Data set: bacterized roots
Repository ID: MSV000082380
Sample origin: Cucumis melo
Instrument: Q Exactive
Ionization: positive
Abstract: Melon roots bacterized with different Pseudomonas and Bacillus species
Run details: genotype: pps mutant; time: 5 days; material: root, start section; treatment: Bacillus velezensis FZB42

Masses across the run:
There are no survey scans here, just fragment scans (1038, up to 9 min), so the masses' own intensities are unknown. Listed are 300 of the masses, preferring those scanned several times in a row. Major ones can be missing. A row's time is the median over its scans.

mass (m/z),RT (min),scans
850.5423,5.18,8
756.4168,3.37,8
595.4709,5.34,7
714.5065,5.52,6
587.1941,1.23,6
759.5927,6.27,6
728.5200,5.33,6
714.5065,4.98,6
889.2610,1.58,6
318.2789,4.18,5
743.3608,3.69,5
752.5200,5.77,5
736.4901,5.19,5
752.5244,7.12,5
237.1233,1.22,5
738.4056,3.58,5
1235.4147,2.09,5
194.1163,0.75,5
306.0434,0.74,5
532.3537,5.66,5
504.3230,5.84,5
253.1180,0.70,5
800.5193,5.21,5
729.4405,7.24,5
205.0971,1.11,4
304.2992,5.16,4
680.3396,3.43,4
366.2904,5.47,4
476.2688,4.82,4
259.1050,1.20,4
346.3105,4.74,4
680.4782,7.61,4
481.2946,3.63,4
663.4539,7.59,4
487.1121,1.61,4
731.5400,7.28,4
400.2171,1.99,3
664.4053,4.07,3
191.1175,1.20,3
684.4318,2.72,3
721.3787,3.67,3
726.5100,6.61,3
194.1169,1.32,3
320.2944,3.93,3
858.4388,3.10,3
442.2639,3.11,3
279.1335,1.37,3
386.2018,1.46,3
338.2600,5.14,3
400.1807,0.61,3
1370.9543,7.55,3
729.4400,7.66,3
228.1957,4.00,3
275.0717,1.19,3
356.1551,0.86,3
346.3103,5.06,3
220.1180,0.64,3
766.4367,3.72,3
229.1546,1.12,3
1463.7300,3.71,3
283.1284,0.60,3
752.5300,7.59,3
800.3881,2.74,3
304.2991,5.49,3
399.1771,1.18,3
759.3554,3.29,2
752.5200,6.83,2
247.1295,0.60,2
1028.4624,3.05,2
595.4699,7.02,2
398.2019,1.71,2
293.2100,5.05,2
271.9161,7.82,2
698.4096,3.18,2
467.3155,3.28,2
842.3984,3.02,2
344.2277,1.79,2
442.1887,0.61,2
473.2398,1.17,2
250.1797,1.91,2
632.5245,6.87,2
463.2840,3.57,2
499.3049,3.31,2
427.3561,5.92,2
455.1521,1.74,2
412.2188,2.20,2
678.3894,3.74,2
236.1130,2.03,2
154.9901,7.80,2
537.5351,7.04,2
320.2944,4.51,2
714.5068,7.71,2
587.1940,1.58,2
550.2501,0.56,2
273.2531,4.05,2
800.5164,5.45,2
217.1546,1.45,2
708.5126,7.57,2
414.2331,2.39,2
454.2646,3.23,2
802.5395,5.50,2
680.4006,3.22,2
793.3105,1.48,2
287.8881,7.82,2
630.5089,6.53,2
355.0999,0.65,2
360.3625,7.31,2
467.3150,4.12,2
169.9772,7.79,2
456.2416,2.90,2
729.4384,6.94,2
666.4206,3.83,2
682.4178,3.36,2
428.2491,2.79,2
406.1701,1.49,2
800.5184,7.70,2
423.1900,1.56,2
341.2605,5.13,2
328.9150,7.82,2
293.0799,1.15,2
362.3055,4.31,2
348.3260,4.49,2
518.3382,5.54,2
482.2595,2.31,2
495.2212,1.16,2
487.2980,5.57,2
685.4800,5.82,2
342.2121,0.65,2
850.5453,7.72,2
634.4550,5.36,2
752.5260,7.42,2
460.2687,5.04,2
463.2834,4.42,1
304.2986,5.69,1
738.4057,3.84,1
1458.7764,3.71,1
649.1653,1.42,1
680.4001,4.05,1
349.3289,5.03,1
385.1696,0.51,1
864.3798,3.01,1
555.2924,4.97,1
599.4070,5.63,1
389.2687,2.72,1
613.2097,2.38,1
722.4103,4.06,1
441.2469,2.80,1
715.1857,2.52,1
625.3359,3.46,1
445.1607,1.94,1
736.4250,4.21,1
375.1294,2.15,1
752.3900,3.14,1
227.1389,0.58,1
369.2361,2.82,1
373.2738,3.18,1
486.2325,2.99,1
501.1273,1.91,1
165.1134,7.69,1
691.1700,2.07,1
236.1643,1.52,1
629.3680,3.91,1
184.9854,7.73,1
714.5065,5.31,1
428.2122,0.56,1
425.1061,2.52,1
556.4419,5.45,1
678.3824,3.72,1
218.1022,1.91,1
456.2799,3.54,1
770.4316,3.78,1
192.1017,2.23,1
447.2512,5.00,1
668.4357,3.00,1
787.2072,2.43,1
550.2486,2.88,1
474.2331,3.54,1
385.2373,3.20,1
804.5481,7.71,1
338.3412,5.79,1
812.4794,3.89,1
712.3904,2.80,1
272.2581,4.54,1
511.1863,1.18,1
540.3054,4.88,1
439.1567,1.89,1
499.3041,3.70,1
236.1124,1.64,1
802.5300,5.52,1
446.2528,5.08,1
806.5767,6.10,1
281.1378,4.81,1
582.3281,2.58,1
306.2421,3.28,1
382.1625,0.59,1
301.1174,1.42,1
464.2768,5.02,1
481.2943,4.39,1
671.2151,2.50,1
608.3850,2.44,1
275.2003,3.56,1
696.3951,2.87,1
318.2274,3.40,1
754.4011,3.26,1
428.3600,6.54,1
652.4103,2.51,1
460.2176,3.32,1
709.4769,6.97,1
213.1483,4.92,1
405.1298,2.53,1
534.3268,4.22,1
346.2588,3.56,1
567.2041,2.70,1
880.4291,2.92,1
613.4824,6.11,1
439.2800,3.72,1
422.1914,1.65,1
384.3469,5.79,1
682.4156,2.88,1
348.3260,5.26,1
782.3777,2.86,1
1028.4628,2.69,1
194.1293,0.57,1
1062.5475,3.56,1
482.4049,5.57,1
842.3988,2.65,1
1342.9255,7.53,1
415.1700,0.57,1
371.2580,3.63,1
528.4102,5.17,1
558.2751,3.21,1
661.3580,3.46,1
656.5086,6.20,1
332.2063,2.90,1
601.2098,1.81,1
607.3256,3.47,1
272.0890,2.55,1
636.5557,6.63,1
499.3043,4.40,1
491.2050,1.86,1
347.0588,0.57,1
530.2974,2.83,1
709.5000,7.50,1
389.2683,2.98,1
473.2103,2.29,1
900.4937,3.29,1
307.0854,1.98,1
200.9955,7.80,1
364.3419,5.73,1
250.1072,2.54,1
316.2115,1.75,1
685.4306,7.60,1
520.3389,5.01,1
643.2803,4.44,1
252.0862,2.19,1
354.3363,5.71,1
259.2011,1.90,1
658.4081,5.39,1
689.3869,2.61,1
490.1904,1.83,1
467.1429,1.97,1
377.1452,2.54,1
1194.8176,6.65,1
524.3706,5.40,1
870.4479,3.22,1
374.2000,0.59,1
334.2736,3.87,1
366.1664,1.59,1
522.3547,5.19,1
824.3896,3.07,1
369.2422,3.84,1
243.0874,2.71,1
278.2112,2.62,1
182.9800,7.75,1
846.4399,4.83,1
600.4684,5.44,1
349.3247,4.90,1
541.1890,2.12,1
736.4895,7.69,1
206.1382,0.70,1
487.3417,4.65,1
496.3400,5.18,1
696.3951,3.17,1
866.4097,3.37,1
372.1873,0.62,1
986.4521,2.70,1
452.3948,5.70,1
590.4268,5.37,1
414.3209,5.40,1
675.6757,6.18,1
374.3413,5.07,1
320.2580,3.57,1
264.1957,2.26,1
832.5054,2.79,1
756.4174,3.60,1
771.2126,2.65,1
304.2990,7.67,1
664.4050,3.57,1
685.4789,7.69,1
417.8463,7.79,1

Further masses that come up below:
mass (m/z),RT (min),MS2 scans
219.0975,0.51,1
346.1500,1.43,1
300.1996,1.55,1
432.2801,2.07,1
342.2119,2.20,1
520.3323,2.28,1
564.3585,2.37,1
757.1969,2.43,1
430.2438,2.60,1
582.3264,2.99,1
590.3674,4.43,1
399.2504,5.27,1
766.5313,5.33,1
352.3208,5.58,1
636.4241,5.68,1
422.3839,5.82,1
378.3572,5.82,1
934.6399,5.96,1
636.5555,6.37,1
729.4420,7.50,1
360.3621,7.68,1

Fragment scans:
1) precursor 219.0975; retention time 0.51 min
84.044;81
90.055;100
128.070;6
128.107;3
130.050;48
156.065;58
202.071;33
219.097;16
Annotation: [M+H]+ of C8H14N2O5, probably gamma-glutamyl-beta-alanine, NC(CCC(=O)NCCC(=O)O)C(=O)O. Confidence 0.77. Class: Carboxylic acids and derivatives.
Peak assignments:
- m/z 84.044 C4H6NO+
- m/z 90.055 C3H8NO2+
- m/z 128.070 C6H10NO2+ (C2H5NO3 lost)
- m/z 130.050 C5H8NO3+ (C3H7NO2 lost)
- m/z 156.065 C7H10NO3+ (CH5NO2 lost)
- m/z 202.071 C8H12NO5+ (NH3 lost)
- m/z 219.097 C8H15N2O5+ (precursor)
Ranked candidates for C8H14N2O5 [M+H]+:
- gamma-glutamyl-beta-alanine, NC(CCC(=O)NCCC(=O)O)C(=O)O (0.77)
- CC(NC(=O)CCC(N)C(=O)O)C(=O)O (0.04)
- other (0.19)

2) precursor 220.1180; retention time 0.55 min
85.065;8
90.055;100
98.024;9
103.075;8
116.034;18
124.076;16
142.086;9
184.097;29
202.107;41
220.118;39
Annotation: [M+H]+ of pantothenic acid (C9H17NO5); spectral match. CC(C)(CO)C(O)C(=O)NCCC(=O)O.
Peak assignments:
- m/z 85.065 C5H9O+
- m/z 90.055 C3H8NO2+
- m/z 98.024 C4H4NO2+
- m/z 103.075 C5H11O2+ (piece *C(O)C(C)(C)CO)
- m/z 116.034 C4H6NO3+ (piece *C(=O)NCCC(=O)O)
- m/z 124.076 C7H10NO+
- m/z 142.086 C7H12NO2+ (C2H6O3 lost)
- m/z 184.097 C9H14NO3+ (2 H2O lost)
- m/z 202.107 C9H16NO4+ (H2O lost)
- m/z 220.118 C9H18NO5+ (precursor)

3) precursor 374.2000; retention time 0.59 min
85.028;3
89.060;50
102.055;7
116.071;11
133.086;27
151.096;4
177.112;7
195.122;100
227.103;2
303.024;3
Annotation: Tentatively OCCOCCOCCOCCOC1OC(CO)C(O)C(O)C1O or a related isomer (C14H28O10, [M+NH4]+). Confidence 0.69.
Peak assignments:
- m/z 89.060 C4H9O2+
- m/z 133.086 C6H13O3+
- m/z 177.112 C8H17O4+
- m/z 195.122 C8H19O5+

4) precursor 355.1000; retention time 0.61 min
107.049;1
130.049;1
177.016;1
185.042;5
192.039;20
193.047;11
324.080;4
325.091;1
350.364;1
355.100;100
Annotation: Tentatively Leonuriside A, COc1cc(O)cc(OC)c1OC1OC(CO)C(O)C(O)C1O or a related isomer (C14H20O9, [M+Na]+). Confidence 0.52. Class: Organooxygen compounds.
Peak assignments:
- m/z 107.049 C7H7O+
- m/z 177.016 C7H6NaO4+
- m/z 185.042 C6H10NaO5+
- m/z 192.039 C8H9NaO4+•
- m/z 193.047 C8H10NaO4+
- m/z 324.080 C13H17NaO8+•
- m/z 355.100 C14H20NaO9+ (precursor)
Ranked candidates for C14H20O9 [M+Na]+:
- Leonuriside A, COc1cc(O)cc(OC)c1OC1OC(CO)C(O)C(O)C1O (0.32)
- Koaburaside, COc1cc(OC2OC(CO)C(O)C(O)C2O)cc(OC)c1O (0.16)
- other (0.52)

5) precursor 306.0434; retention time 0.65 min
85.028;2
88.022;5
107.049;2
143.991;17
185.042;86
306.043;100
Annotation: [M+Na]+ of C9H17NO5S2, probably CN(C)C(=S)SC1OC(CO)C(O)C(O)C1O. Confidence 0.75.
Peak assignments:
- m/z 88.022 C3H6NS+
- m/z 143.991 C3H7NNaS2+
- m/z 306.043 C9H17NNaO5S2+ (precursor)
Ranked candidates for C9H17NO5S2 [M+Na]+:
- CN(C)C(=S)SC1OC(CO)C(O)C(O)C1O (0.75)
- other (0.25)

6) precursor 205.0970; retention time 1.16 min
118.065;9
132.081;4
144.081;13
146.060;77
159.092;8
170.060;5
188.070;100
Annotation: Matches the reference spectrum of Tryptophan. Formula C11H12N2O2, ion [M+H]+, structure NC(Cc1c[nH]c2ccccc12)C(=O)O. The spectrum does not separate it from O=C(O)CNCc1c[nH]c2ccccc12. Compound class: Indoles and derivatives.
Peak assignments:
- m/z 118.065 C8H8N+ (C3H5NO2 lost)
- m/z 132.081 C9H10N+ (C2H3NO2 lost)
- m/z 144.081 C10H10N+ (CH3NO2 lost)
- m/z 146.060 C9H8NO+ (C2H5NO lost)
- m/z 159.092 C10H11N2+ (CH2O2 lost)
- m/z 170.060 C11H8NO+ (H2O + NH3 lost)
- m/z 188.070 C11H10NO2+ (NH3 lost)

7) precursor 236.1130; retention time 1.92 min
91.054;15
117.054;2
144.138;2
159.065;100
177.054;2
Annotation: [M+NH4]+ of C9H14O6, probably triacetin, CC(=O)OCC(COC(C)=O)OC(C)=O. Confidence 0.88.
Peak assignments:
- m/z 91.054 C7H7+
- m/z 159.065 C7H11O4+ (C2H7NO2 lost)
Ranked candidates for C9H14O6 [M+NH4]+:
- triacetin, CC(=O)OCC(COC(C)=O)OC(C)=O (0.88)
- 1,1-diacetyloxypropan-2-yl acetate, CC(=O)OC(C)C(OC(C)=O)OC(C)=O (0.04)
- other (0.08)

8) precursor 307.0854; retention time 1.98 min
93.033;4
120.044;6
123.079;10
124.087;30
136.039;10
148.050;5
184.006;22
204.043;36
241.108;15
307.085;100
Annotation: [M+H]+ of C13H14N4O3S, probably Cc1cc(C)nc(NS(=O)(=O)c2ccc(NC=O)cc2)n1. Confidence 0.73. Class: Benzene and substituted derivatives.
Peak assignments:
- m/z 93.033 C6H5O+
- m/z 120.044 C7H6NO+ (piece *c1ccc(NC=O)cc1)
- m/z 123.079 C6H9N3+•
- m/z 124.087 C6H10N3+ (piece *Nc1nc(C)cc(C)n1)
- m/z 136.039 C7H6NO2+
- m/z 148.050 C7H6N3O+
- m/z 184.006 C7H6NO3S+ (piece *S(=O)(=O)c1ccc(NC=O)cc1)
- m/z 204.043 C6H10N3O3S+
- m/z 241.108 C13H13N4O+ (H2O2S lost)
- m/z 307.085 C13H15N4O3S+ (precursor)
Ranked candidates for C13H14N4O3S [M+H]+:
- Cc1cc(C)nc(NS(=O)(=O)c2ccc(NC=O)cc2)n1 (0.73)
- other (0.27)

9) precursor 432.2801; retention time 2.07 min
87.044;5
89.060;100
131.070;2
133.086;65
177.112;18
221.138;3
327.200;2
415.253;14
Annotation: [M+NH4]+ of C18H38O10, probably Nonaethylene glycol, OCCOCCOCCOCCOCCOCCOCCOCCOCCO. Confidence 0.88. Class: Organooxygen compounds.
Peak assignments:
- m/z 87.044 C4H7O2+
- m/z 89.060 C4H9O2+ (piece *CCOCCO)
- m/z 133.086 C6H13O3+ (piece *CCOCCOCCO)
- m/z 177.112 C8H17O4+ (piece *CCOCCOCCOCCO)
- m/z 415.253 C18H39O10+ (NH3 lost)
Ranked candidates for C18H38O10 [M+NH4]+:
- Nonaethylene glycol, OCCOCCOCCOCCOCCOCCOCCOCCOCCO (0.88)
- other (0.12)

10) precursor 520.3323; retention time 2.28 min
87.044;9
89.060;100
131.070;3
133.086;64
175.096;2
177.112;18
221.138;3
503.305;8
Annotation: Neutral formula C22H46O12 ([M+NH4]+); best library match undecaethylene glycol, SMILES OCCOCCOCCOCCOCCOCCOCCOCCOCCOCCOCCO.
Peak assignments:
- m/z 87.044 C4H7O2+
- m/z 89.060 C4H9O2+ (piece *CCOCCO)
- m/z 131.070 C6H11O3+
- m/z 133.086 C6H13O3+ (piece *CCOCCOCCO)
- m/z 175.096 C8H15O4+
- m/z 177.112 C8H17O4+ (piece *CCOCCOCCOCCO)
- m/z 221.138 C10H21O5+ (piece *CCOCCOCCOCCOCCO)
- m/z 503.305 C22H47O12+ (NH3 lost)

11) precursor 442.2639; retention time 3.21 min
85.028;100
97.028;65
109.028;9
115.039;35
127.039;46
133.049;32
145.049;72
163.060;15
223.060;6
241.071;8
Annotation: [M+NH4]+ of 2-octoxy-6-[[(2S,3R,4S,5R)-3,4,5-trihydroxyoxan-2-yl]oxymethyl]oxane-3,4,5-triol (C19H36O10); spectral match. C1(OCCCCCCCC)OC(COC2OCC(O)C(O)C2O)C(O)C(O)C1O No standard was run, so an isomer is possible. Belongs to Lipids and lipid-like molecules > Fatty Acyls.
Peak assignments:
- m/z 85.028 C4H5O2+
- m/z 97.028 C5H5O2+
- m/z 109.028 C6H5O2+
- m/z 115.039 C5H7O3+
- m/z 127.039 C6H7O3+
- m/z 133.049 C5H9O4+
- m/z 145.049 C6H9O4+
- m/z 163.060 C6H11O5+
- m/z 223.060 C11H11O5+
- m/z 241.071 C11H13O6+

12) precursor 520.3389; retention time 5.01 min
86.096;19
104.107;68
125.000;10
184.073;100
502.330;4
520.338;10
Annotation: Level 3: LPC 18:2 | C26H50NO7P | [M+H]+. The chain is known only by its carbons and double bonds.
Peak assignments:
- m/z 86.096 C5H12N+
- m/z 104.107 C5H14NO+
- m/z 125.000 C2H6O4P+
- m/z 184.073 C5H15NO4P+
- m/z 502.330 C26H49NO6P+ (H2O lost)
- m/z 520.338 C26H51NO7P+ (precursor)

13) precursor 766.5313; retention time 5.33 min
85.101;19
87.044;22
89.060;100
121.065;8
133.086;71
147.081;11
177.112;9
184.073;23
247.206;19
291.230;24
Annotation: Tentatively CCCCCCCCCc1ccc(OCCOCCOCCOCCOCCOCCOCCOCCOCCOCCOCCOCCO)cc1 or a related isomer (C39H72O13, [M+NH4]+). Confidence 0.52.
Peak assignments:
- m/z 85.101 C6H13+
- m/z 87.044 C4H7O2+
- m/z 89.060 C4H9O2+
- m/z 121.065 C8H9O+
- m/z 133.086 C6H13O3+
- m/z 147.081 C10H11O+
- m/z 177.112 C8H17O4+
- m/z 247.206 C17H27O+
- m/z 291.230 C19H31O2+
Ranked candidates for C39H72O13 [M+NH4]+:
- CCCCCCCCCc1ccc(OCCOCCOCCOCCOCCOCCOCCOCCOCCOCCOCCOCCO)cc1 (0.33)
- CCCCCCC(C)(C)c1ccc(OCCOCCOCCOCCOCCOCCOCCOCCOCCOCCOCCOCCO)cc1 (0.04)
- other (0.63)

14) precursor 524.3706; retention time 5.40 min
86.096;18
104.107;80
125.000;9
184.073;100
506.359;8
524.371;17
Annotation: Lipid: LPC 18:0 (C26H54NO7P, [M+H]+).
Peak assignments:
- m/z 86.096 C5H12N+
- m/z 104.107 C5H14NO+
- m/z 125.000 C2H6O4P+
- m/z 184.073 C5H15NO4P+
- m/z 506.359 C26H53NO6P+ (H2O lost)
- m/z 524.371 C26H55NO7P+ (precursor)

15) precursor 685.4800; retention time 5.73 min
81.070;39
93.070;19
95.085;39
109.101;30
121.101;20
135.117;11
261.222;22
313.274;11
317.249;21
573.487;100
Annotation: Tentatively CCC=CCC=CCC=CCCCCCCCC(=O)OC(COC(=O)CCCCCCCCCCCCCCC)COP(=O)(O)OC or a related isomer (C38H69O8P, [M+H]+). Confidence 0.56.
Peak assignments:
- m/z 81.070 C6H9+
- m/z 93.070 C7H9+
- m/z 95.085 C7H11+
- m/z 109.101 C8H13+
- m/z 121.101 C9H13+
- m/z 135.117 C10H15+
- m/z 261.222 C18H29O+
- m/z 313.274 C19H37O3+
- m/z 573.487 C37H65O4+

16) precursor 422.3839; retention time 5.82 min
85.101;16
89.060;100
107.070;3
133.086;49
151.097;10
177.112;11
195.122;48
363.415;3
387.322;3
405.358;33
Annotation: Tentatively 2-[2-[2-(2-pentadecoxyethoxy)ethoxy]ethoxy]ethanol, CCCCCCCCCCCCCCCOCCOCCOCCOCCO or a related isomer (C23H48O5, [M+NH4]+). Confidence 0.51. Class: Organooxygen compounds.
Peak assignments:
- m/z 85.101 C6H13+
- m/z 151.097 C6H15O4+
- m/z 195.122 C8H19O5+
- m/z 405.358 C23H49O5+ (NH3 lost)

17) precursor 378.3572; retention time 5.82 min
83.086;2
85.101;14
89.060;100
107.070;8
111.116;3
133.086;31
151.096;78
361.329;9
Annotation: Tentatively 2-[2-(2-pentadecoxyethoxy)ethoxy]ethanol, CCCCCCCCCCCCCCCOCCOCCOCCO or a related isomer (C21H44O4, [M+NH4]+). Confidence 0.66. Class: Organooxygen compounds.
Peak assignments:
- m/z 85.101 C6H13+
- m/z 107.070 C4H11O3+
- m/z 151.096 C6H15O4+
- m/z 361.329 C21H45O4+ (NH3 lost)

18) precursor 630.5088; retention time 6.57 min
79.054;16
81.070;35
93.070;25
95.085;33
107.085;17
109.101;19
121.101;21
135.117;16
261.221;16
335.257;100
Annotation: Lipid: DG 18:3_18:3 (C39H64O5, [M+NH4]+).
Peak assignments:
- m/z 79.054 C6H7+
- m/z 81.070 C6H9+
- m/z 93.070 C7H9+
- m/z 95.085 C7H11+
- m/z 107.085 C8H11+
- m/z 109.101 C8H13+
- m/z 121.101 C9H13+
- m/z 135.117 C10H15+
- m/z 261.221 C18H29O+
- m/z 335.257 C21H35O3+

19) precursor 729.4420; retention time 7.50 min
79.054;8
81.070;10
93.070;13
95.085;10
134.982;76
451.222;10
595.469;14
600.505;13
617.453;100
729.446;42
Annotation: Likely CCC=CCC=CCC=CCCCCCCCC(=O)OCC(COP(=O)(O)OC)OC(=O)CCCCCCCC=CCC=CCC=CCC or a close isomer (C40H67O8P, [M+Na]+). This scan alone may not settle the call. Confidence 0.85.
Peak assignments:
- m/z 79.054 C6H7+
- m/z 81.070 C6H9+
- m/z 93.070 C7H9+
- m/z 95.085 C7H11+
- m/z 134.982 CH5NaO4P+
- m/z 729.446 C40H67NaO8P+ (precursor)
Ranked candidates for C40H67O8P [M+Na]+:
- CCC=CCC=CCC=CCCCCCCCC(=O)OCC(COP(=O)(O)OC)OC(=O)CCCCCCCC=CCC=CCC=CCC (0.42)
- CCC=CCC=CCC=CCC=CCCCCCCC(=O)OC(COC(=O)CCCCCCCC=CCC=CCCC)COP(=O)(O)OC (0.06)
- other (0.52)

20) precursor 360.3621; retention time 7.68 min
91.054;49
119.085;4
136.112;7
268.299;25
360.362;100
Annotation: Tentatively Cetalkonium, CCCCCCCCCCCCCCCC[N+](C)(C)Cc1ccccc1 or a related isomer (C25H46N, [M]+). Confidence 0.51. Class: Benzene and substituted derivatives.
Peak assignments:
- m/z 91.054 C7H7+
- m/z 119.085 C9H11+
- m/z 136.112 C9H14N+
- m/z 268.299 C18H38N+ (C7H8 lost)
- m/z 360.362 C25H46N+ (precursor)

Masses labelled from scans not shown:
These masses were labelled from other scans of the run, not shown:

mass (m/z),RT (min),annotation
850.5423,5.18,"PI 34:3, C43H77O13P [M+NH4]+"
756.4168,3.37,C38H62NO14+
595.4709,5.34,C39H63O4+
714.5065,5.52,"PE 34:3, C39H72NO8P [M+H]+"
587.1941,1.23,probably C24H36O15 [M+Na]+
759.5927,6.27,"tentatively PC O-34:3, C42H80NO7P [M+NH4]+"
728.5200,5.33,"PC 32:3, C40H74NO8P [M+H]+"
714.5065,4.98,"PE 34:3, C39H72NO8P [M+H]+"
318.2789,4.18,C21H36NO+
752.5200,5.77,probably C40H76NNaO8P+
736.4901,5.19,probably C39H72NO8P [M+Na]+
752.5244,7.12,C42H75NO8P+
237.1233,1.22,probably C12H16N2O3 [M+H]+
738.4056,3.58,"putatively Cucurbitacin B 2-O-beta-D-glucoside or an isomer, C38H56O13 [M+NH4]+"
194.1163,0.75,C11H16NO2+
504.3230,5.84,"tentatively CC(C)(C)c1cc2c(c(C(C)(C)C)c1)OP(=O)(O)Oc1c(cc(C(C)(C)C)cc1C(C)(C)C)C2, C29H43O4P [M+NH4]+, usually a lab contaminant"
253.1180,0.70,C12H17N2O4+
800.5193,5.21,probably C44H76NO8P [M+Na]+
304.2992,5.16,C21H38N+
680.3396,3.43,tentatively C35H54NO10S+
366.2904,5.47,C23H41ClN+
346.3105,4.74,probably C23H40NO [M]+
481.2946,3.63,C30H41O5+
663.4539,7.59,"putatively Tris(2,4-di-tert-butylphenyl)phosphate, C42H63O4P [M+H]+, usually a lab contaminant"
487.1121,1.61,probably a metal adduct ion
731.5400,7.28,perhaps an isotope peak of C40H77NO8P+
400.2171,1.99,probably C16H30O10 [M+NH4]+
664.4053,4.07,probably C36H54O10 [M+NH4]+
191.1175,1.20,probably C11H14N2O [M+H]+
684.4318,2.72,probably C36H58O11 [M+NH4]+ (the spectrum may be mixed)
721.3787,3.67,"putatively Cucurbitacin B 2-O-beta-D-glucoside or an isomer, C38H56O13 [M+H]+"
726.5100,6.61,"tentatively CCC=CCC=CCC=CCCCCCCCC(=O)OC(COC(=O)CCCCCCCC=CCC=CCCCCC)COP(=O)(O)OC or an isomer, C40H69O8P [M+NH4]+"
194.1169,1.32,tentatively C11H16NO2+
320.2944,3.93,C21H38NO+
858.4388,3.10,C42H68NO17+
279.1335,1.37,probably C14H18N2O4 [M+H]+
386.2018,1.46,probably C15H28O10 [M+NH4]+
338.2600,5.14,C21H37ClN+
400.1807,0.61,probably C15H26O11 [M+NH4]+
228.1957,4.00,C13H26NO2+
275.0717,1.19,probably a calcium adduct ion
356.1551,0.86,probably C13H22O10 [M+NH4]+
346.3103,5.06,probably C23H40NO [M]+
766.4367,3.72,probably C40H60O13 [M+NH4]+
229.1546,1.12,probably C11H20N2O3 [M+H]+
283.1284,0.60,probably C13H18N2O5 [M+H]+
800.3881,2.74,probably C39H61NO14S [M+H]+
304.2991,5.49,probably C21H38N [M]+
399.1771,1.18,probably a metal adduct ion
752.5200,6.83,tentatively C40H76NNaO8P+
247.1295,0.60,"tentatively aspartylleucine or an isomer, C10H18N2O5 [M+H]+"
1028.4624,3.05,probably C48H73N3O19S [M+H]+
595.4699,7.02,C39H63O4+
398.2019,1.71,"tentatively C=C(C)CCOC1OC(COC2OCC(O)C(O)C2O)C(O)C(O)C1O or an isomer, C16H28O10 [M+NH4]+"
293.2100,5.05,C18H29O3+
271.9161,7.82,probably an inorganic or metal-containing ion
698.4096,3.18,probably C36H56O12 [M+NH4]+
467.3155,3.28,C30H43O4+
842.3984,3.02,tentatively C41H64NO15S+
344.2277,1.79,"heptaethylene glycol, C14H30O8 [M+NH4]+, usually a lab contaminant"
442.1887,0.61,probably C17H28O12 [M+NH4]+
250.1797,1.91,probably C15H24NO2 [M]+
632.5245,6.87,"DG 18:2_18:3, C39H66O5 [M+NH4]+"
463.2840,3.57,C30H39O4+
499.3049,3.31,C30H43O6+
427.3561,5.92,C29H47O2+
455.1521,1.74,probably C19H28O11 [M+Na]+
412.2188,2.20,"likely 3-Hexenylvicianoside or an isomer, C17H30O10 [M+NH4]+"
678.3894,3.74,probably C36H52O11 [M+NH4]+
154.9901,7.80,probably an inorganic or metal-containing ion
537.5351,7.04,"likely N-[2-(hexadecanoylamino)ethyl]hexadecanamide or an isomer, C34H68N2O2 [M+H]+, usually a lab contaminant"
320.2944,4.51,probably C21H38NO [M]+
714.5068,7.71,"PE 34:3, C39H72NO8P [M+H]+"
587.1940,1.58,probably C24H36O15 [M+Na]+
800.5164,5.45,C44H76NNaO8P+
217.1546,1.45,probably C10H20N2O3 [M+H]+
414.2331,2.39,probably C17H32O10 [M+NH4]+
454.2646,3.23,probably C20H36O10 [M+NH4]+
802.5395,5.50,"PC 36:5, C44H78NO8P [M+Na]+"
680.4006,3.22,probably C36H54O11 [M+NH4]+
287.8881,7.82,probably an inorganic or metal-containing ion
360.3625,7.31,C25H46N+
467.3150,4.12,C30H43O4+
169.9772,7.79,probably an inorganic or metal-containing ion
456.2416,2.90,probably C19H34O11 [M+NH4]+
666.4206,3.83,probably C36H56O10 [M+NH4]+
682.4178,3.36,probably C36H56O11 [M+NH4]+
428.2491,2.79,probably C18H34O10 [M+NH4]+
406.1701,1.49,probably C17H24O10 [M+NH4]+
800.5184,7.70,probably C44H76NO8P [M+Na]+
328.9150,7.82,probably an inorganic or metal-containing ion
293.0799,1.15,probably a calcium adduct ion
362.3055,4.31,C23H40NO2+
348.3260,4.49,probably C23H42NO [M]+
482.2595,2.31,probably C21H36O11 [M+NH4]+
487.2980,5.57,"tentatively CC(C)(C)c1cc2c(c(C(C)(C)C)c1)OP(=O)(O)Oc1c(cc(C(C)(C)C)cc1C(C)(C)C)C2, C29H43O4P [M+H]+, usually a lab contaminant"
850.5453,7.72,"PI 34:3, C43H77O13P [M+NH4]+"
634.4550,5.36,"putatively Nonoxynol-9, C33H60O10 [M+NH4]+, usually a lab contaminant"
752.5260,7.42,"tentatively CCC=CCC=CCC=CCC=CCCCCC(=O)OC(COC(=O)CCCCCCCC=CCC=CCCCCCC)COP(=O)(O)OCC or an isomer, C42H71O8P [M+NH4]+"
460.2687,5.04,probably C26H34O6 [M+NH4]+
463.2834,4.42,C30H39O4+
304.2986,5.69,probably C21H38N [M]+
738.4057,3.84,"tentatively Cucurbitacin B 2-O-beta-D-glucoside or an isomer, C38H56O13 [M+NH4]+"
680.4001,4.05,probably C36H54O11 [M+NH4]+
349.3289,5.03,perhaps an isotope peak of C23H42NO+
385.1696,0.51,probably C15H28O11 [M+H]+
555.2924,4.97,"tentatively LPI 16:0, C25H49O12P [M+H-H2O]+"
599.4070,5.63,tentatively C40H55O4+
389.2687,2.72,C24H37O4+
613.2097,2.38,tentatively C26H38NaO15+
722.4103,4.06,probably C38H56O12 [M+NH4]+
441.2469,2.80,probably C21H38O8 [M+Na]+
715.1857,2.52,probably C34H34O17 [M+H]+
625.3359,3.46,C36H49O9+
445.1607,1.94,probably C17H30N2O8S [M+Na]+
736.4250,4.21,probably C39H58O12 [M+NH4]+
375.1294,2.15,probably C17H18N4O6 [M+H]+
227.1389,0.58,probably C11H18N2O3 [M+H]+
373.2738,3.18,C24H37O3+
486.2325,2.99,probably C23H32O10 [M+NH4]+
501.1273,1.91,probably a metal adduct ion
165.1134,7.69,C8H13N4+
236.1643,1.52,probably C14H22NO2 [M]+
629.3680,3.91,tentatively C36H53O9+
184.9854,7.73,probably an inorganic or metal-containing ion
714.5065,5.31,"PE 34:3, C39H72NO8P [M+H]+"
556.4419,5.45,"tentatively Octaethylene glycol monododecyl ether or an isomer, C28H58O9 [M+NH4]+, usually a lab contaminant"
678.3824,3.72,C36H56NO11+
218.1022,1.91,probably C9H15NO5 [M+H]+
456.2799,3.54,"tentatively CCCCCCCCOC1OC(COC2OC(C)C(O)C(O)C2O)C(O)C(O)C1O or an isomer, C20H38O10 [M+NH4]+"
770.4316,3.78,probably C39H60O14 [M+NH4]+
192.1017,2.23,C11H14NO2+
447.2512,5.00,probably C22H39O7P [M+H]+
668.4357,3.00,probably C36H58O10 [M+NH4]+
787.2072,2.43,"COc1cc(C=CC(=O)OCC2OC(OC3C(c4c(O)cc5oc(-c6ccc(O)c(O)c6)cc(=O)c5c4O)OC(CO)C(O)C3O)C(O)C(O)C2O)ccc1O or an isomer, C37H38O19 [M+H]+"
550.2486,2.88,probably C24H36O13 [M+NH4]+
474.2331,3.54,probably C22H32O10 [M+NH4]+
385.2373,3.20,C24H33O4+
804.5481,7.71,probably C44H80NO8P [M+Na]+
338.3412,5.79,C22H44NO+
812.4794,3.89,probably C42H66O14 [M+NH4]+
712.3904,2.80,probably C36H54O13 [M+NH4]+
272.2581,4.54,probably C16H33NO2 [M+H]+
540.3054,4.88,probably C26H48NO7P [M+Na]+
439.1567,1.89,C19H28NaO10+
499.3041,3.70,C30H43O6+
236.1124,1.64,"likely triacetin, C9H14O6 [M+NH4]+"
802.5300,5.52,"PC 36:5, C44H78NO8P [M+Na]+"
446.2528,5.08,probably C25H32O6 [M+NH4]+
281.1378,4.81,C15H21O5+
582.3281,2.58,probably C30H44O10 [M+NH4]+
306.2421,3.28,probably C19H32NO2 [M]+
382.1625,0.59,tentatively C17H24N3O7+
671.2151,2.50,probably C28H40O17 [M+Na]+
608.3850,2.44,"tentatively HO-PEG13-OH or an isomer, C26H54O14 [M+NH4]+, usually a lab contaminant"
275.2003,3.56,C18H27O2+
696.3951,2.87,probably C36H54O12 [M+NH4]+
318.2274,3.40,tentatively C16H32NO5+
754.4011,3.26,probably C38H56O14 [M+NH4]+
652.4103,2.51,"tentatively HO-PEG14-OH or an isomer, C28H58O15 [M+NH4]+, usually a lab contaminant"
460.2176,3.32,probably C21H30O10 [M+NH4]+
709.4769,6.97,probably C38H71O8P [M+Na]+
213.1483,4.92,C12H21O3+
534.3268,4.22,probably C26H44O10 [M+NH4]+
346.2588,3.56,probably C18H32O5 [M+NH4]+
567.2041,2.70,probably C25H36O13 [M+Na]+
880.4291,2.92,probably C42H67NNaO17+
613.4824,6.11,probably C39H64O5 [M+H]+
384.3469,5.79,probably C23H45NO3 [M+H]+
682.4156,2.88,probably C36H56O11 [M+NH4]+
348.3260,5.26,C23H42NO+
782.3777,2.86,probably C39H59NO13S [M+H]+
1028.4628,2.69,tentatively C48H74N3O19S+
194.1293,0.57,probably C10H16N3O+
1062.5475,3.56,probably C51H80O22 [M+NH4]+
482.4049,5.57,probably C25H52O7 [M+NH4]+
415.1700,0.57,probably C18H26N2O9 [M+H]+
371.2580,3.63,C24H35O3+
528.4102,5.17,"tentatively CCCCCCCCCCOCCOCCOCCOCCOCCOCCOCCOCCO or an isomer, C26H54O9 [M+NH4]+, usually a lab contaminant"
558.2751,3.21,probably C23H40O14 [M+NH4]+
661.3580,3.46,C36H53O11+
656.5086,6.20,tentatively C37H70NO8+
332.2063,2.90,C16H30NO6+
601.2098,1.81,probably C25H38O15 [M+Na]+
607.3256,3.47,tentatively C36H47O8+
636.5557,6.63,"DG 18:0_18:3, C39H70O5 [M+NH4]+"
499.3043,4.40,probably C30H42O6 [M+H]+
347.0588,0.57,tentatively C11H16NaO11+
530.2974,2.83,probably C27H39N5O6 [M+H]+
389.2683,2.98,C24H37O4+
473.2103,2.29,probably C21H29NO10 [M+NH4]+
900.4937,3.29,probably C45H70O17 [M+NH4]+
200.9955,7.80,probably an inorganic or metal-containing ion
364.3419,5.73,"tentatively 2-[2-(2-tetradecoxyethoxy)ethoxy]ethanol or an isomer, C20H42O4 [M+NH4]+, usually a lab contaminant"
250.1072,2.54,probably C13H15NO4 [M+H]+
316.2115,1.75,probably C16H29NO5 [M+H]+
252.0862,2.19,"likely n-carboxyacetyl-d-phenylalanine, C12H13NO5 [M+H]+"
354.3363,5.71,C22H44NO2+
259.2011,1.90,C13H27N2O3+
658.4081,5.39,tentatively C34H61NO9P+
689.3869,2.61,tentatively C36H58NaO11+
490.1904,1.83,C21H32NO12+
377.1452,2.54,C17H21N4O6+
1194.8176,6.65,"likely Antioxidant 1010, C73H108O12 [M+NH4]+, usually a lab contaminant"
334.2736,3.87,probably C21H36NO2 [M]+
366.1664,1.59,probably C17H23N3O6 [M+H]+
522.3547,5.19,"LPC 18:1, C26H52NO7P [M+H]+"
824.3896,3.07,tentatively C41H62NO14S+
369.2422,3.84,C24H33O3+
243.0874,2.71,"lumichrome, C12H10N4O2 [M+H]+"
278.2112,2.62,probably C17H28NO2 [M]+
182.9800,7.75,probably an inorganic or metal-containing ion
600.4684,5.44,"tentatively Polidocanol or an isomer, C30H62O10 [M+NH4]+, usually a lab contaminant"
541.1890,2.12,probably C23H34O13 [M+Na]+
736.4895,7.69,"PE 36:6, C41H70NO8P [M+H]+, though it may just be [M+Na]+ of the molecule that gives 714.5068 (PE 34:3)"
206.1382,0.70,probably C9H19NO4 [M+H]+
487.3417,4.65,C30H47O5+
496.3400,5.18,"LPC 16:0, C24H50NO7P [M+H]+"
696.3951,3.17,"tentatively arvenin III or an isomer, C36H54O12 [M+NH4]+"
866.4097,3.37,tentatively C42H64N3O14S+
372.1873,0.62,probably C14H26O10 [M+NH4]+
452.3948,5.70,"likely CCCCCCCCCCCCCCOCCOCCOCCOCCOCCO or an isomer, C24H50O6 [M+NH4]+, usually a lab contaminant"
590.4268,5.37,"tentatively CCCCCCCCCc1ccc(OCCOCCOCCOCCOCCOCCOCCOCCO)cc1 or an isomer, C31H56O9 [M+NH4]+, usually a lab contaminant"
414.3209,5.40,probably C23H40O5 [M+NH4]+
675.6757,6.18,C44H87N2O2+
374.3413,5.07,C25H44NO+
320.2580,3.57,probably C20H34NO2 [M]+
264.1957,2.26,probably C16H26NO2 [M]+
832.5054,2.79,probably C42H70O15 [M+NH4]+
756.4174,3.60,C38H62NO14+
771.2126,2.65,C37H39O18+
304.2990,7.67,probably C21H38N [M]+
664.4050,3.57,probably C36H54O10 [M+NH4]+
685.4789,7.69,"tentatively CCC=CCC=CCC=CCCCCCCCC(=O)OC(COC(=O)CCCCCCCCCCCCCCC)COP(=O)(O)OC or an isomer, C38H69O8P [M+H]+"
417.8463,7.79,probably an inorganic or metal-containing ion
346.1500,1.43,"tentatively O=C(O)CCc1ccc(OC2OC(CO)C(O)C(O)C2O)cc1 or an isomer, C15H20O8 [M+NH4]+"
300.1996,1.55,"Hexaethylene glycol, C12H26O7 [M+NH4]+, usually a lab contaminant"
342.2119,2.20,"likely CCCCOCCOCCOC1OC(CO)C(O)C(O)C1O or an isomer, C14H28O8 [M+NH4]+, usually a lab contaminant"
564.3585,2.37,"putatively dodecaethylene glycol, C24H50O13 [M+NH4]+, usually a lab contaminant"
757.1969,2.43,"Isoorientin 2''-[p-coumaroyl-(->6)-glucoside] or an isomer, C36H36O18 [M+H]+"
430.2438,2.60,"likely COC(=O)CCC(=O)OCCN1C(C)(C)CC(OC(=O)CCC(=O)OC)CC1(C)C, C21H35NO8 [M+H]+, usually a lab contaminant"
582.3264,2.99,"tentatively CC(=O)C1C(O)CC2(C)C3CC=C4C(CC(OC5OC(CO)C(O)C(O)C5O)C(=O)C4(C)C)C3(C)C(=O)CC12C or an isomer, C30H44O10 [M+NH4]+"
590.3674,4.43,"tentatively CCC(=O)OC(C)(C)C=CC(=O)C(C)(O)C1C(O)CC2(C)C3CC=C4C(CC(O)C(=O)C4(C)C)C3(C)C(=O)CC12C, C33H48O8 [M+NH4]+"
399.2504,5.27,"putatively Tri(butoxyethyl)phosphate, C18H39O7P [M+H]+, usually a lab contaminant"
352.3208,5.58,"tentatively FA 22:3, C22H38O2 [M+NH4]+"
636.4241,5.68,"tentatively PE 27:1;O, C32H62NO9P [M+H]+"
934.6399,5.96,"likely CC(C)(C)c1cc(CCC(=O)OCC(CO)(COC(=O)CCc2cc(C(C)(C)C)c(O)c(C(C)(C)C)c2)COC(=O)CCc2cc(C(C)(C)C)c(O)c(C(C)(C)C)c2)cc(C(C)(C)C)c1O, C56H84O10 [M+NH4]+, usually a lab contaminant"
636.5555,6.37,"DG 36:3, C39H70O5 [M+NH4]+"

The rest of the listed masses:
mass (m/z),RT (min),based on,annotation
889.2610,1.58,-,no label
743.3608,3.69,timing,probably [M+Na]+ of the molecule that gives 721.3787 (putatively Cucurbitacin B 2-O-beta-D-glucoside or an isomer)
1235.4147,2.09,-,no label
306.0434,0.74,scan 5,"likely CN(C)C(=S)SC1OC(CO)C(O)C(O)C1O, C9H17NO5S2 [M+Na]+"
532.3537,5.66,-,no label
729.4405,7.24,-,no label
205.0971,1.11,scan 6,"putatively Tryptophan or an isomer, C11H12N2O2 [M+H]+"
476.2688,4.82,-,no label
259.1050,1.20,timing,probably [M+Na]+ of the molecule that gives 237.1233 (C12H16N2O3)
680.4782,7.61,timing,"probably [M+NH4]+ of the molecule that gives 663.4539 (putatively Tris(2,4-di-tert-butylphenyl)phosphate), usually a lab contaminant"
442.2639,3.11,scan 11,"putatively 2-octoxy-6-[[(2S,3R,4S,5R)-3,4,5-trihydroxyoxan-2-yl]oxymethyl]oxane-3,4,5-triol or an isomer, C19H36O10 [M+NH4]+"
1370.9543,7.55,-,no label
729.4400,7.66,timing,probably [M+2Na-H]+ of the molecule that gives 685.4789 (C38H69O8P)
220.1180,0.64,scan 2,"putatively pantothenic acid, C9H17NO5 [M+H]+"
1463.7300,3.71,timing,probably [2M+Na]+ of the molecule that gives 721.3787 (putatively Cucurbitacin B 2-O-beta-D-glucoside or an isomer)
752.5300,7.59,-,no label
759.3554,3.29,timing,probably [M+Na]+ of the molecule that gives 754.4011 (C38H56O14)
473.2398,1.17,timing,probably [2M+H]+ of the molecule that gives 237.1233 (C12H16N2O3)
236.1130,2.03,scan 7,"likely triacetin, C9H14O6 [M+NH4]+"
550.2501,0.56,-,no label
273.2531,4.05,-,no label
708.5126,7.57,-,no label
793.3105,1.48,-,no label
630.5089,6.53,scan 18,"DG 18:3_18:3, C39H64O5 [M+NH4]+"
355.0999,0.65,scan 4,"tentatively Leonuriside A or an isomer, C14H20O9 [M+Na]+"
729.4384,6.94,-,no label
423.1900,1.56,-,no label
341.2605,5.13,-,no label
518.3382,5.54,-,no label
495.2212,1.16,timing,probably [2M+Na]+ of the molecule that gives 237.1233 (C12H16N2O3)
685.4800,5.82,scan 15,"tentatively CCC=CCC=CCC=CCCCCCCCC(=O)OC(COC(=O)CCCCCCCCCCCCCCC)COP(=O)(O)OC or an isomer, C38H69O8P [M+H]+"
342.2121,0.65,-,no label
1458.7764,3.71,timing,probably [2M+NH4]+ of the molecule that gives 721.3787 (putatively Cucurbitacin B 2-O-beta-D-glucoside or an isomer)
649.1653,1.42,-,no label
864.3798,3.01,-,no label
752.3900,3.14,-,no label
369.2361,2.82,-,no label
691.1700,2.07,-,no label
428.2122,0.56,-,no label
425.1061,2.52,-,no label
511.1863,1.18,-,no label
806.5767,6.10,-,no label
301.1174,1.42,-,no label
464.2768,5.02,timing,probably [M+NH4]+ of the molecule that gives 447.2512 (C22H39O7P)
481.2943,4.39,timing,probably [M+H-H2O]+ of the molecule that gives 499.3043 (C30H42O6)
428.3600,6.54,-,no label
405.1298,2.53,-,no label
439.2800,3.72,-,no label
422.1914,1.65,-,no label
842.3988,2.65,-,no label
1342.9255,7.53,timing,"probably [2M+NH4]+ of the molecule that gives 663.4539 (putatively Tris(2,4-di-tert-butylphenyl)phosphate), usually a lab contaminant"
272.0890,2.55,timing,probably [M+Na]+ of the molecule that gives 250.1072 (C13H15NO4)
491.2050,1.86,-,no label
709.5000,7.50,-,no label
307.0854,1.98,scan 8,"likely Cc1cc(C)nc(NS(=O)(=O)c2ccc(NC=O)cc2)n1, C13H14N4O3S [M+H]+"
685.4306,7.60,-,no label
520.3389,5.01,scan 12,"LPC 18:2, C26H50NO7P [M+H]+"
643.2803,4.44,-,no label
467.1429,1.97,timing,probably [M+2Na-H]+ of the molecule that gives 445.1607 (C17H30N2O8S)
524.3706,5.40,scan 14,"LPC 18:0, C26H54NO7P [M+H]+"
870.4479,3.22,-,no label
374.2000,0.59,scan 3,"tentatively OCCOCCOCCOCCOC1OC(CO)C(O)C(O)C1O or an isomer, C14H28O10 [M+NH4]+, usually a lab contaminant"
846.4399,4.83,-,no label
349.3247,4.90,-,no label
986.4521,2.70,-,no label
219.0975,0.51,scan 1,"likely gamma-glutamyl-beta-alanine, C8H14N2O5 [M+H]+"
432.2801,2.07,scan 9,"likely Nonaethylene glycol, C18H38O10 [M+NH4]+, usually a lab contaminant"
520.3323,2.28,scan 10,"putatively undecaethylene glycol, C22H46O12 [M+NH4]+, usually a lab contaminant"
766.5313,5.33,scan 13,"tentatively CCCCCCCCCc1ccc(OCCOCCOCCOCCOCCOCCOCCOCCOCCOCCOCCOCCO)cc1 or an isomer, C39H72O13 [M+NH4]+, usually a lab contaminant"
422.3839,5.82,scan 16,"tentatively 2-[2-[2-(2-pentadecoxyethoxy)ethoxy]ethoxy]ethanol or an isomer, C23H48O5 [M+NH4]+, usually a lab contaminant"
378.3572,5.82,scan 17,"tentatively 2-[2-(2-pentadecoxyethoxy)ethoxy]ethanol or an isomer, C21H44O4 [M+NH4]+, usually a lab contaminant"
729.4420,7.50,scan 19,"likely CCC=CCC=CCC=CCCCCCCCC(=O)OCC(COP(=O)(O)OC)OC(=O)CCCCCCCC=CCC=CCC=CCC or an isomer, C40H67O8P [M+Na]+"
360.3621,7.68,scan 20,"tentatively Cetalkonium or an isomer, C25H46N [M]+, usually a lab contaminant"

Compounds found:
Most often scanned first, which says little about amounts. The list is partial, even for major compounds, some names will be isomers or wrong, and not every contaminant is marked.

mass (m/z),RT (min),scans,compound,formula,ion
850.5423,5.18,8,PI 34:3,C43H77O13P,[M+NH4]+
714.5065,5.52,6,PE 34:3,C39H72NO8P,[M+H]+
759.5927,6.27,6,tentatively PC O-34:3,C42H80NO7P,[M+NH4]+
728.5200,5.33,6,PC 32:3,C40H74NO8P,[M+H]+
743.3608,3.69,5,putatively Cucurbitacin B 2-O-beta-D-glucoside or an isomer,C38H56O13,probably [M+Na]+
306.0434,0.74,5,likely CN(C)C(=S)SC1OC(CO)C(O)C(O)C1O,C9H17NO5S2,[M+Na]+
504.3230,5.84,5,"tentatively CC(C)(C)c1cc2c(c(C(C)(C)C)c1)OP(=O)(O)Oc1c(cc(C(C)(C)C)cc1C(C)(C)C)C2, usually a lab contaminant",C29H43O4P,[M+NH4]+
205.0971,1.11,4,putatively Tryptophan or an isomer,C11H12N2O2,[M+H]+
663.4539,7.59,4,"putatively Tris(2,4-di-tert-butylphenyl)phosphate, usually a lab contaminant",C42H63O4P,[M+H]+
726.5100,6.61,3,tentatively CCC=CCC=CCC=CCCCCCCCC(=O)OC(COC(=O)CCCCCCCC=CCC=CCCCCC)COP(=O)(O)OC or an isomer,C40H69O8P,[M+NH4]+
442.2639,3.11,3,"putatively 2-octoxy-6-[[(2S,3R,4S,5R)-3,4,5-trihydroxyoxan-2-yl]oxymethyl]oxane-3,4,5-triol or an isomer",C19H36O10,[M+NH4]+
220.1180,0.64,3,putatively pantothenic acid,C9H17NO5,[M+H]+
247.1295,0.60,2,tentatively aspartylleucine or an isomer,C10H18N2O5,[M+H]+
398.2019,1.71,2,tentatively C=C(C)CCOC1OC(COC2OCC(O)C(O)C2O)C(O)C(O)C1O or an isomer,C16H28O10,[M+NH4]+
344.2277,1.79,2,"heptaethylene glycol, usually a lab contaminant",C14H30O8,[M+NH4]+
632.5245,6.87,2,DG 18:2_18:3,C39H66O5,[M+NH4]+
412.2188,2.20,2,likely 3-Hexenylvicianoside or an isomer,C17H30O10,[M+NH4]+
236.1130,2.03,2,likely triacetin,C9H14O6,[M+NH4]+
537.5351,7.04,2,"likely N-[2-(hexadecanoylamino)ethyl]hexadecanamide or an isomer, usually a lab contaminant",C34H68N2O2,[M+H]+
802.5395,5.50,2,PC 36:5,C44H78NO8P,[M+Na]+
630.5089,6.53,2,DG 18:3_18:3,C39H64O5,[M+NH4]+
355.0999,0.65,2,tentatively Leonuriside A or an isomer,C14H20O9,[M+Na]+
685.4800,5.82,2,tentatively CCC=CCC=CCC=CCCCCCCCC(=O)OC(COC(=O)CCCCCCCCCCCCCCC)COP(=O)(O)OC or an isomer,C38H69O8P,[M+H]+
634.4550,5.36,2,"putatively Nonoxynol-9, usually a lab contaminant",C33H60O10,[M+NH4]+
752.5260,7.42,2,tentatively CCC=CCC=CCC=CCC=CCCCCC(=O)OC(COC(=O)CCCCCCCC=CCC=CCCCCCC)COP(=O)(O)OCC or an isomer,C42H71O8P,[M+NH4]+
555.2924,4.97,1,tentatively LPI 16:0,C25H49O12P,[M+H-H2O]+
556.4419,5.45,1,"tentatively Octaethylene glycol monododecyl ether or an isomer, usually a lab contaminant",C28H58O9,[M+NH4]+
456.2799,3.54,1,tentatively CCCCCCCCOC1OC(COC2OC(C)C(O)C(O)C2O)C(O)C(O)C1O or an isomer,C20H38O10,[M+NH4]+
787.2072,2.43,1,COc1cc(C=CC(=O)OCC2OC(OC3C(c4c(O)cc5oc(-c6ccc(O)c(O)c6)cc(=O)c5c4O)OC(CO)C(O)C3O)C(O)C(O)C2O)ccc1O or an isomer,C37H38O19,[M+H]+
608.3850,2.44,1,"tentatively HO-PEG13-OH or an isomer, usually a lab contaminant",C26H54O14,[M+NH4]+
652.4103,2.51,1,"tentatively HO-PEG14-OH or an isomer, usually a lab contaminant",C28H58O15,[M+NH4]+
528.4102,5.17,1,"tentatively CCCCCCCCCCOCCOCCOCCOCCOCCOCCOCCOCCO or an isomer, usually a lab contaminant",C26H54O9,[M+NH4]+
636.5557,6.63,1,DG 18:0_18:3,C39H70O5,[M+NH4]+
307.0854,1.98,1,likely Cc1cc(C)nc(NS(=O)(=O)c2ccc(NC=O)cc2)n1,C13H14N4O3S,[M+H]+
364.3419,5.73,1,"tentatively 2-[2-(2-tetradecoxyethoxy)ethoxy]ethanol or an isomer, usually a lab contaminant",C20H42O4,[M+NH4]+
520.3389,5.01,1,LPC 18:2,C26H50NO7P,[M+H]+
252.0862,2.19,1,likely n-carboxyacetyl-d-phenylalanine,C12H13NO5,[M+H]+
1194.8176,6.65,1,"likely Antioxidant 1010, usually a lab contaminant",C73H108O12,[M+NH4]+
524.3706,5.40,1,LPC 18:0,C26H54NO7P,[M+H]+
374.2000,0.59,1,"tentatively OCCOCCOCCOCCOC1OC(CO)C(O)C(O)C1O or an isomer, usually a lab contaminant",C14H28O10,[M+NH4]+
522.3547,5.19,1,LPC 18:1,C26H52NO7P,[M+H]+
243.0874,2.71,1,lumichrome,C12H10N4O2,[M+H]+
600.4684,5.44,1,"tentatively Polidocanol or an isomer, usually a lab contaminant",C30H62O10,[M+NH4]+
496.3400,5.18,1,LPC 16:0,C24H50NO7P,[M+H]+
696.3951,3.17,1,tentatively arvenin III or an isomer,C36H54O12,[M+NH4]+
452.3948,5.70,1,"likely CCCCCCCCCCCCCCOCCOCCOCCOCCOCCO or an isomer, usually a lab contaminant",C24H50O6,[M+NH4]+
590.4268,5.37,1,"tentatively CCCCCCCCCc1ccc(OCCOCCOCCOCCOCCOCCOCCOCCO)cc1 or an isomer, usually a lab contaminant",C31H56O9,[M+NH4]+
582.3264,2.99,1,tentatively CC(=O)C1C(O)CC2(C)C3CC=C4C(CC(OC5OC(CO)C(O)C(O)C5O)C(=O)C4(C)C)C3(C)C(=O)CC12C or an isomer,C30H44O10,[M+NH4]+
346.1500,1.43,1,tentatively O=C(O)CCc1ccc(OC2OC(CO)C(O)C(O)C2O)cc1 or an isomer,C15H20O8,[M+NH4]+
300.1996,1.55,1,"Hexaethylene glycol, usually a lab contaminant",C12H26O7,[M+NH4]+
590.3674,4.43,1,tentatively CCC(=O)OC(C)(C)C=CC(=O)C(C)(O)C1C(O)CC2(C)C3CC=C4C(CC(O)C(=O)C4(C)C)C3(C)C(=O)CC12C,C33H48O8,[M+NH4]+
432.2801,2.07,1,"likely Nonaethylene glycol, usually a lab contaminant",C18H38O10,[M+NH4]+
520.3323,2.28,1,"putatively undecaethylene glycol, usually a lab contaminant",C22H46O12,[M+NH4]+
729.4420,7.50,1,likely CCC=CCC=CCC=CCCCCCCCC(=O)OCC(COP(=O)(O)OC)OC(=O)CCCCCCCC=CCC=CCC=CCC or an isomer,C40H67O8P,[M+Na]+
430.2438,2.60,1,"likely COC(=O)CCC(=O)OCCN1C(C)(C)CC(OC(=O)CCC(=O)OC)CC1(C)C, usually a lab contaminant",C21H35NO8,[M+H]+
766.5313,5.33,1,"tentatively CCCCCCCCCc1ccc(OCCOCCOCCOCCOCCOCCOCCOCCOCCOCCOCCOCCO)cc1 or an isomer, usually a lab contaminant",C39H72O13,[M+NH4]+
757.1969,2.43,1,Isoorientin 2''-[p-coumaroyl-(->6)-glucoside] or an isomer,C36H36O18,[M+H]+
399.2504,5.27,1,"putatively Tri(butoxyethyl)phosphate, usually a lab contaminant",C18H39O7P,[M+H]+
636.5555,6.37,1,DG 36:3,C39H70O5,[M+NH4]+
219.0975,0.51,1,likely gamma-glutamyl-beta-alanine,C8H14N2O5,[M+H]+
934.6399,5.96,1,"likely CC(C)(C)c1cc(CCC(=O)OCC(CO)(COC(=O)CCc2cc(C(C)(C)C)c(O)c(C(C)(C)C)c2)COC(=O)CCc2cc(C(C)(C)C)c(O)c(C(C)(C)C)c2)cc(C(C)(C)C)c1O, usually a lab contaminant",C56H84O10,[M+NH4]+
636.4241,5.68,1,tentatively PE 27:1;O,C32H62NO9P,[M+H]+
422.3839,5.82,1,"tentatively 2-[2-[2-(2-pentadecoxyethoxy)ethoxy]ethoxy]ethanol or an isomer, usually a lab contaminant",C23H48O5,[M+NH4]+
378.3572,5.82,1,"tentatively 2-[2-(2-pentadecoxyethoxy)ethoxy]ethanol or an isomer, usually a lab contaminant",C21H44O4,[M+NH4]+
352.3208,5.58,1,tentatively FA 22:3,C22H38O2,[M+NH4]+
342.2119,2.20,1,"likely CCCCOCCOCCOC1OC(CO)C(O)C(O)C1O or an isomer, usually a lab contaminant",C14H28O8,[M+NH4]+
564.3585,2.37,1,"putatively dodecaethylene glycol, usually a lab contaminant",C24H50O13,[M+NH4]+
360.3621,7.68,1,"tentatively Cetalkonium or an isomer, usually a lab contaminant",C25H46N,[M]+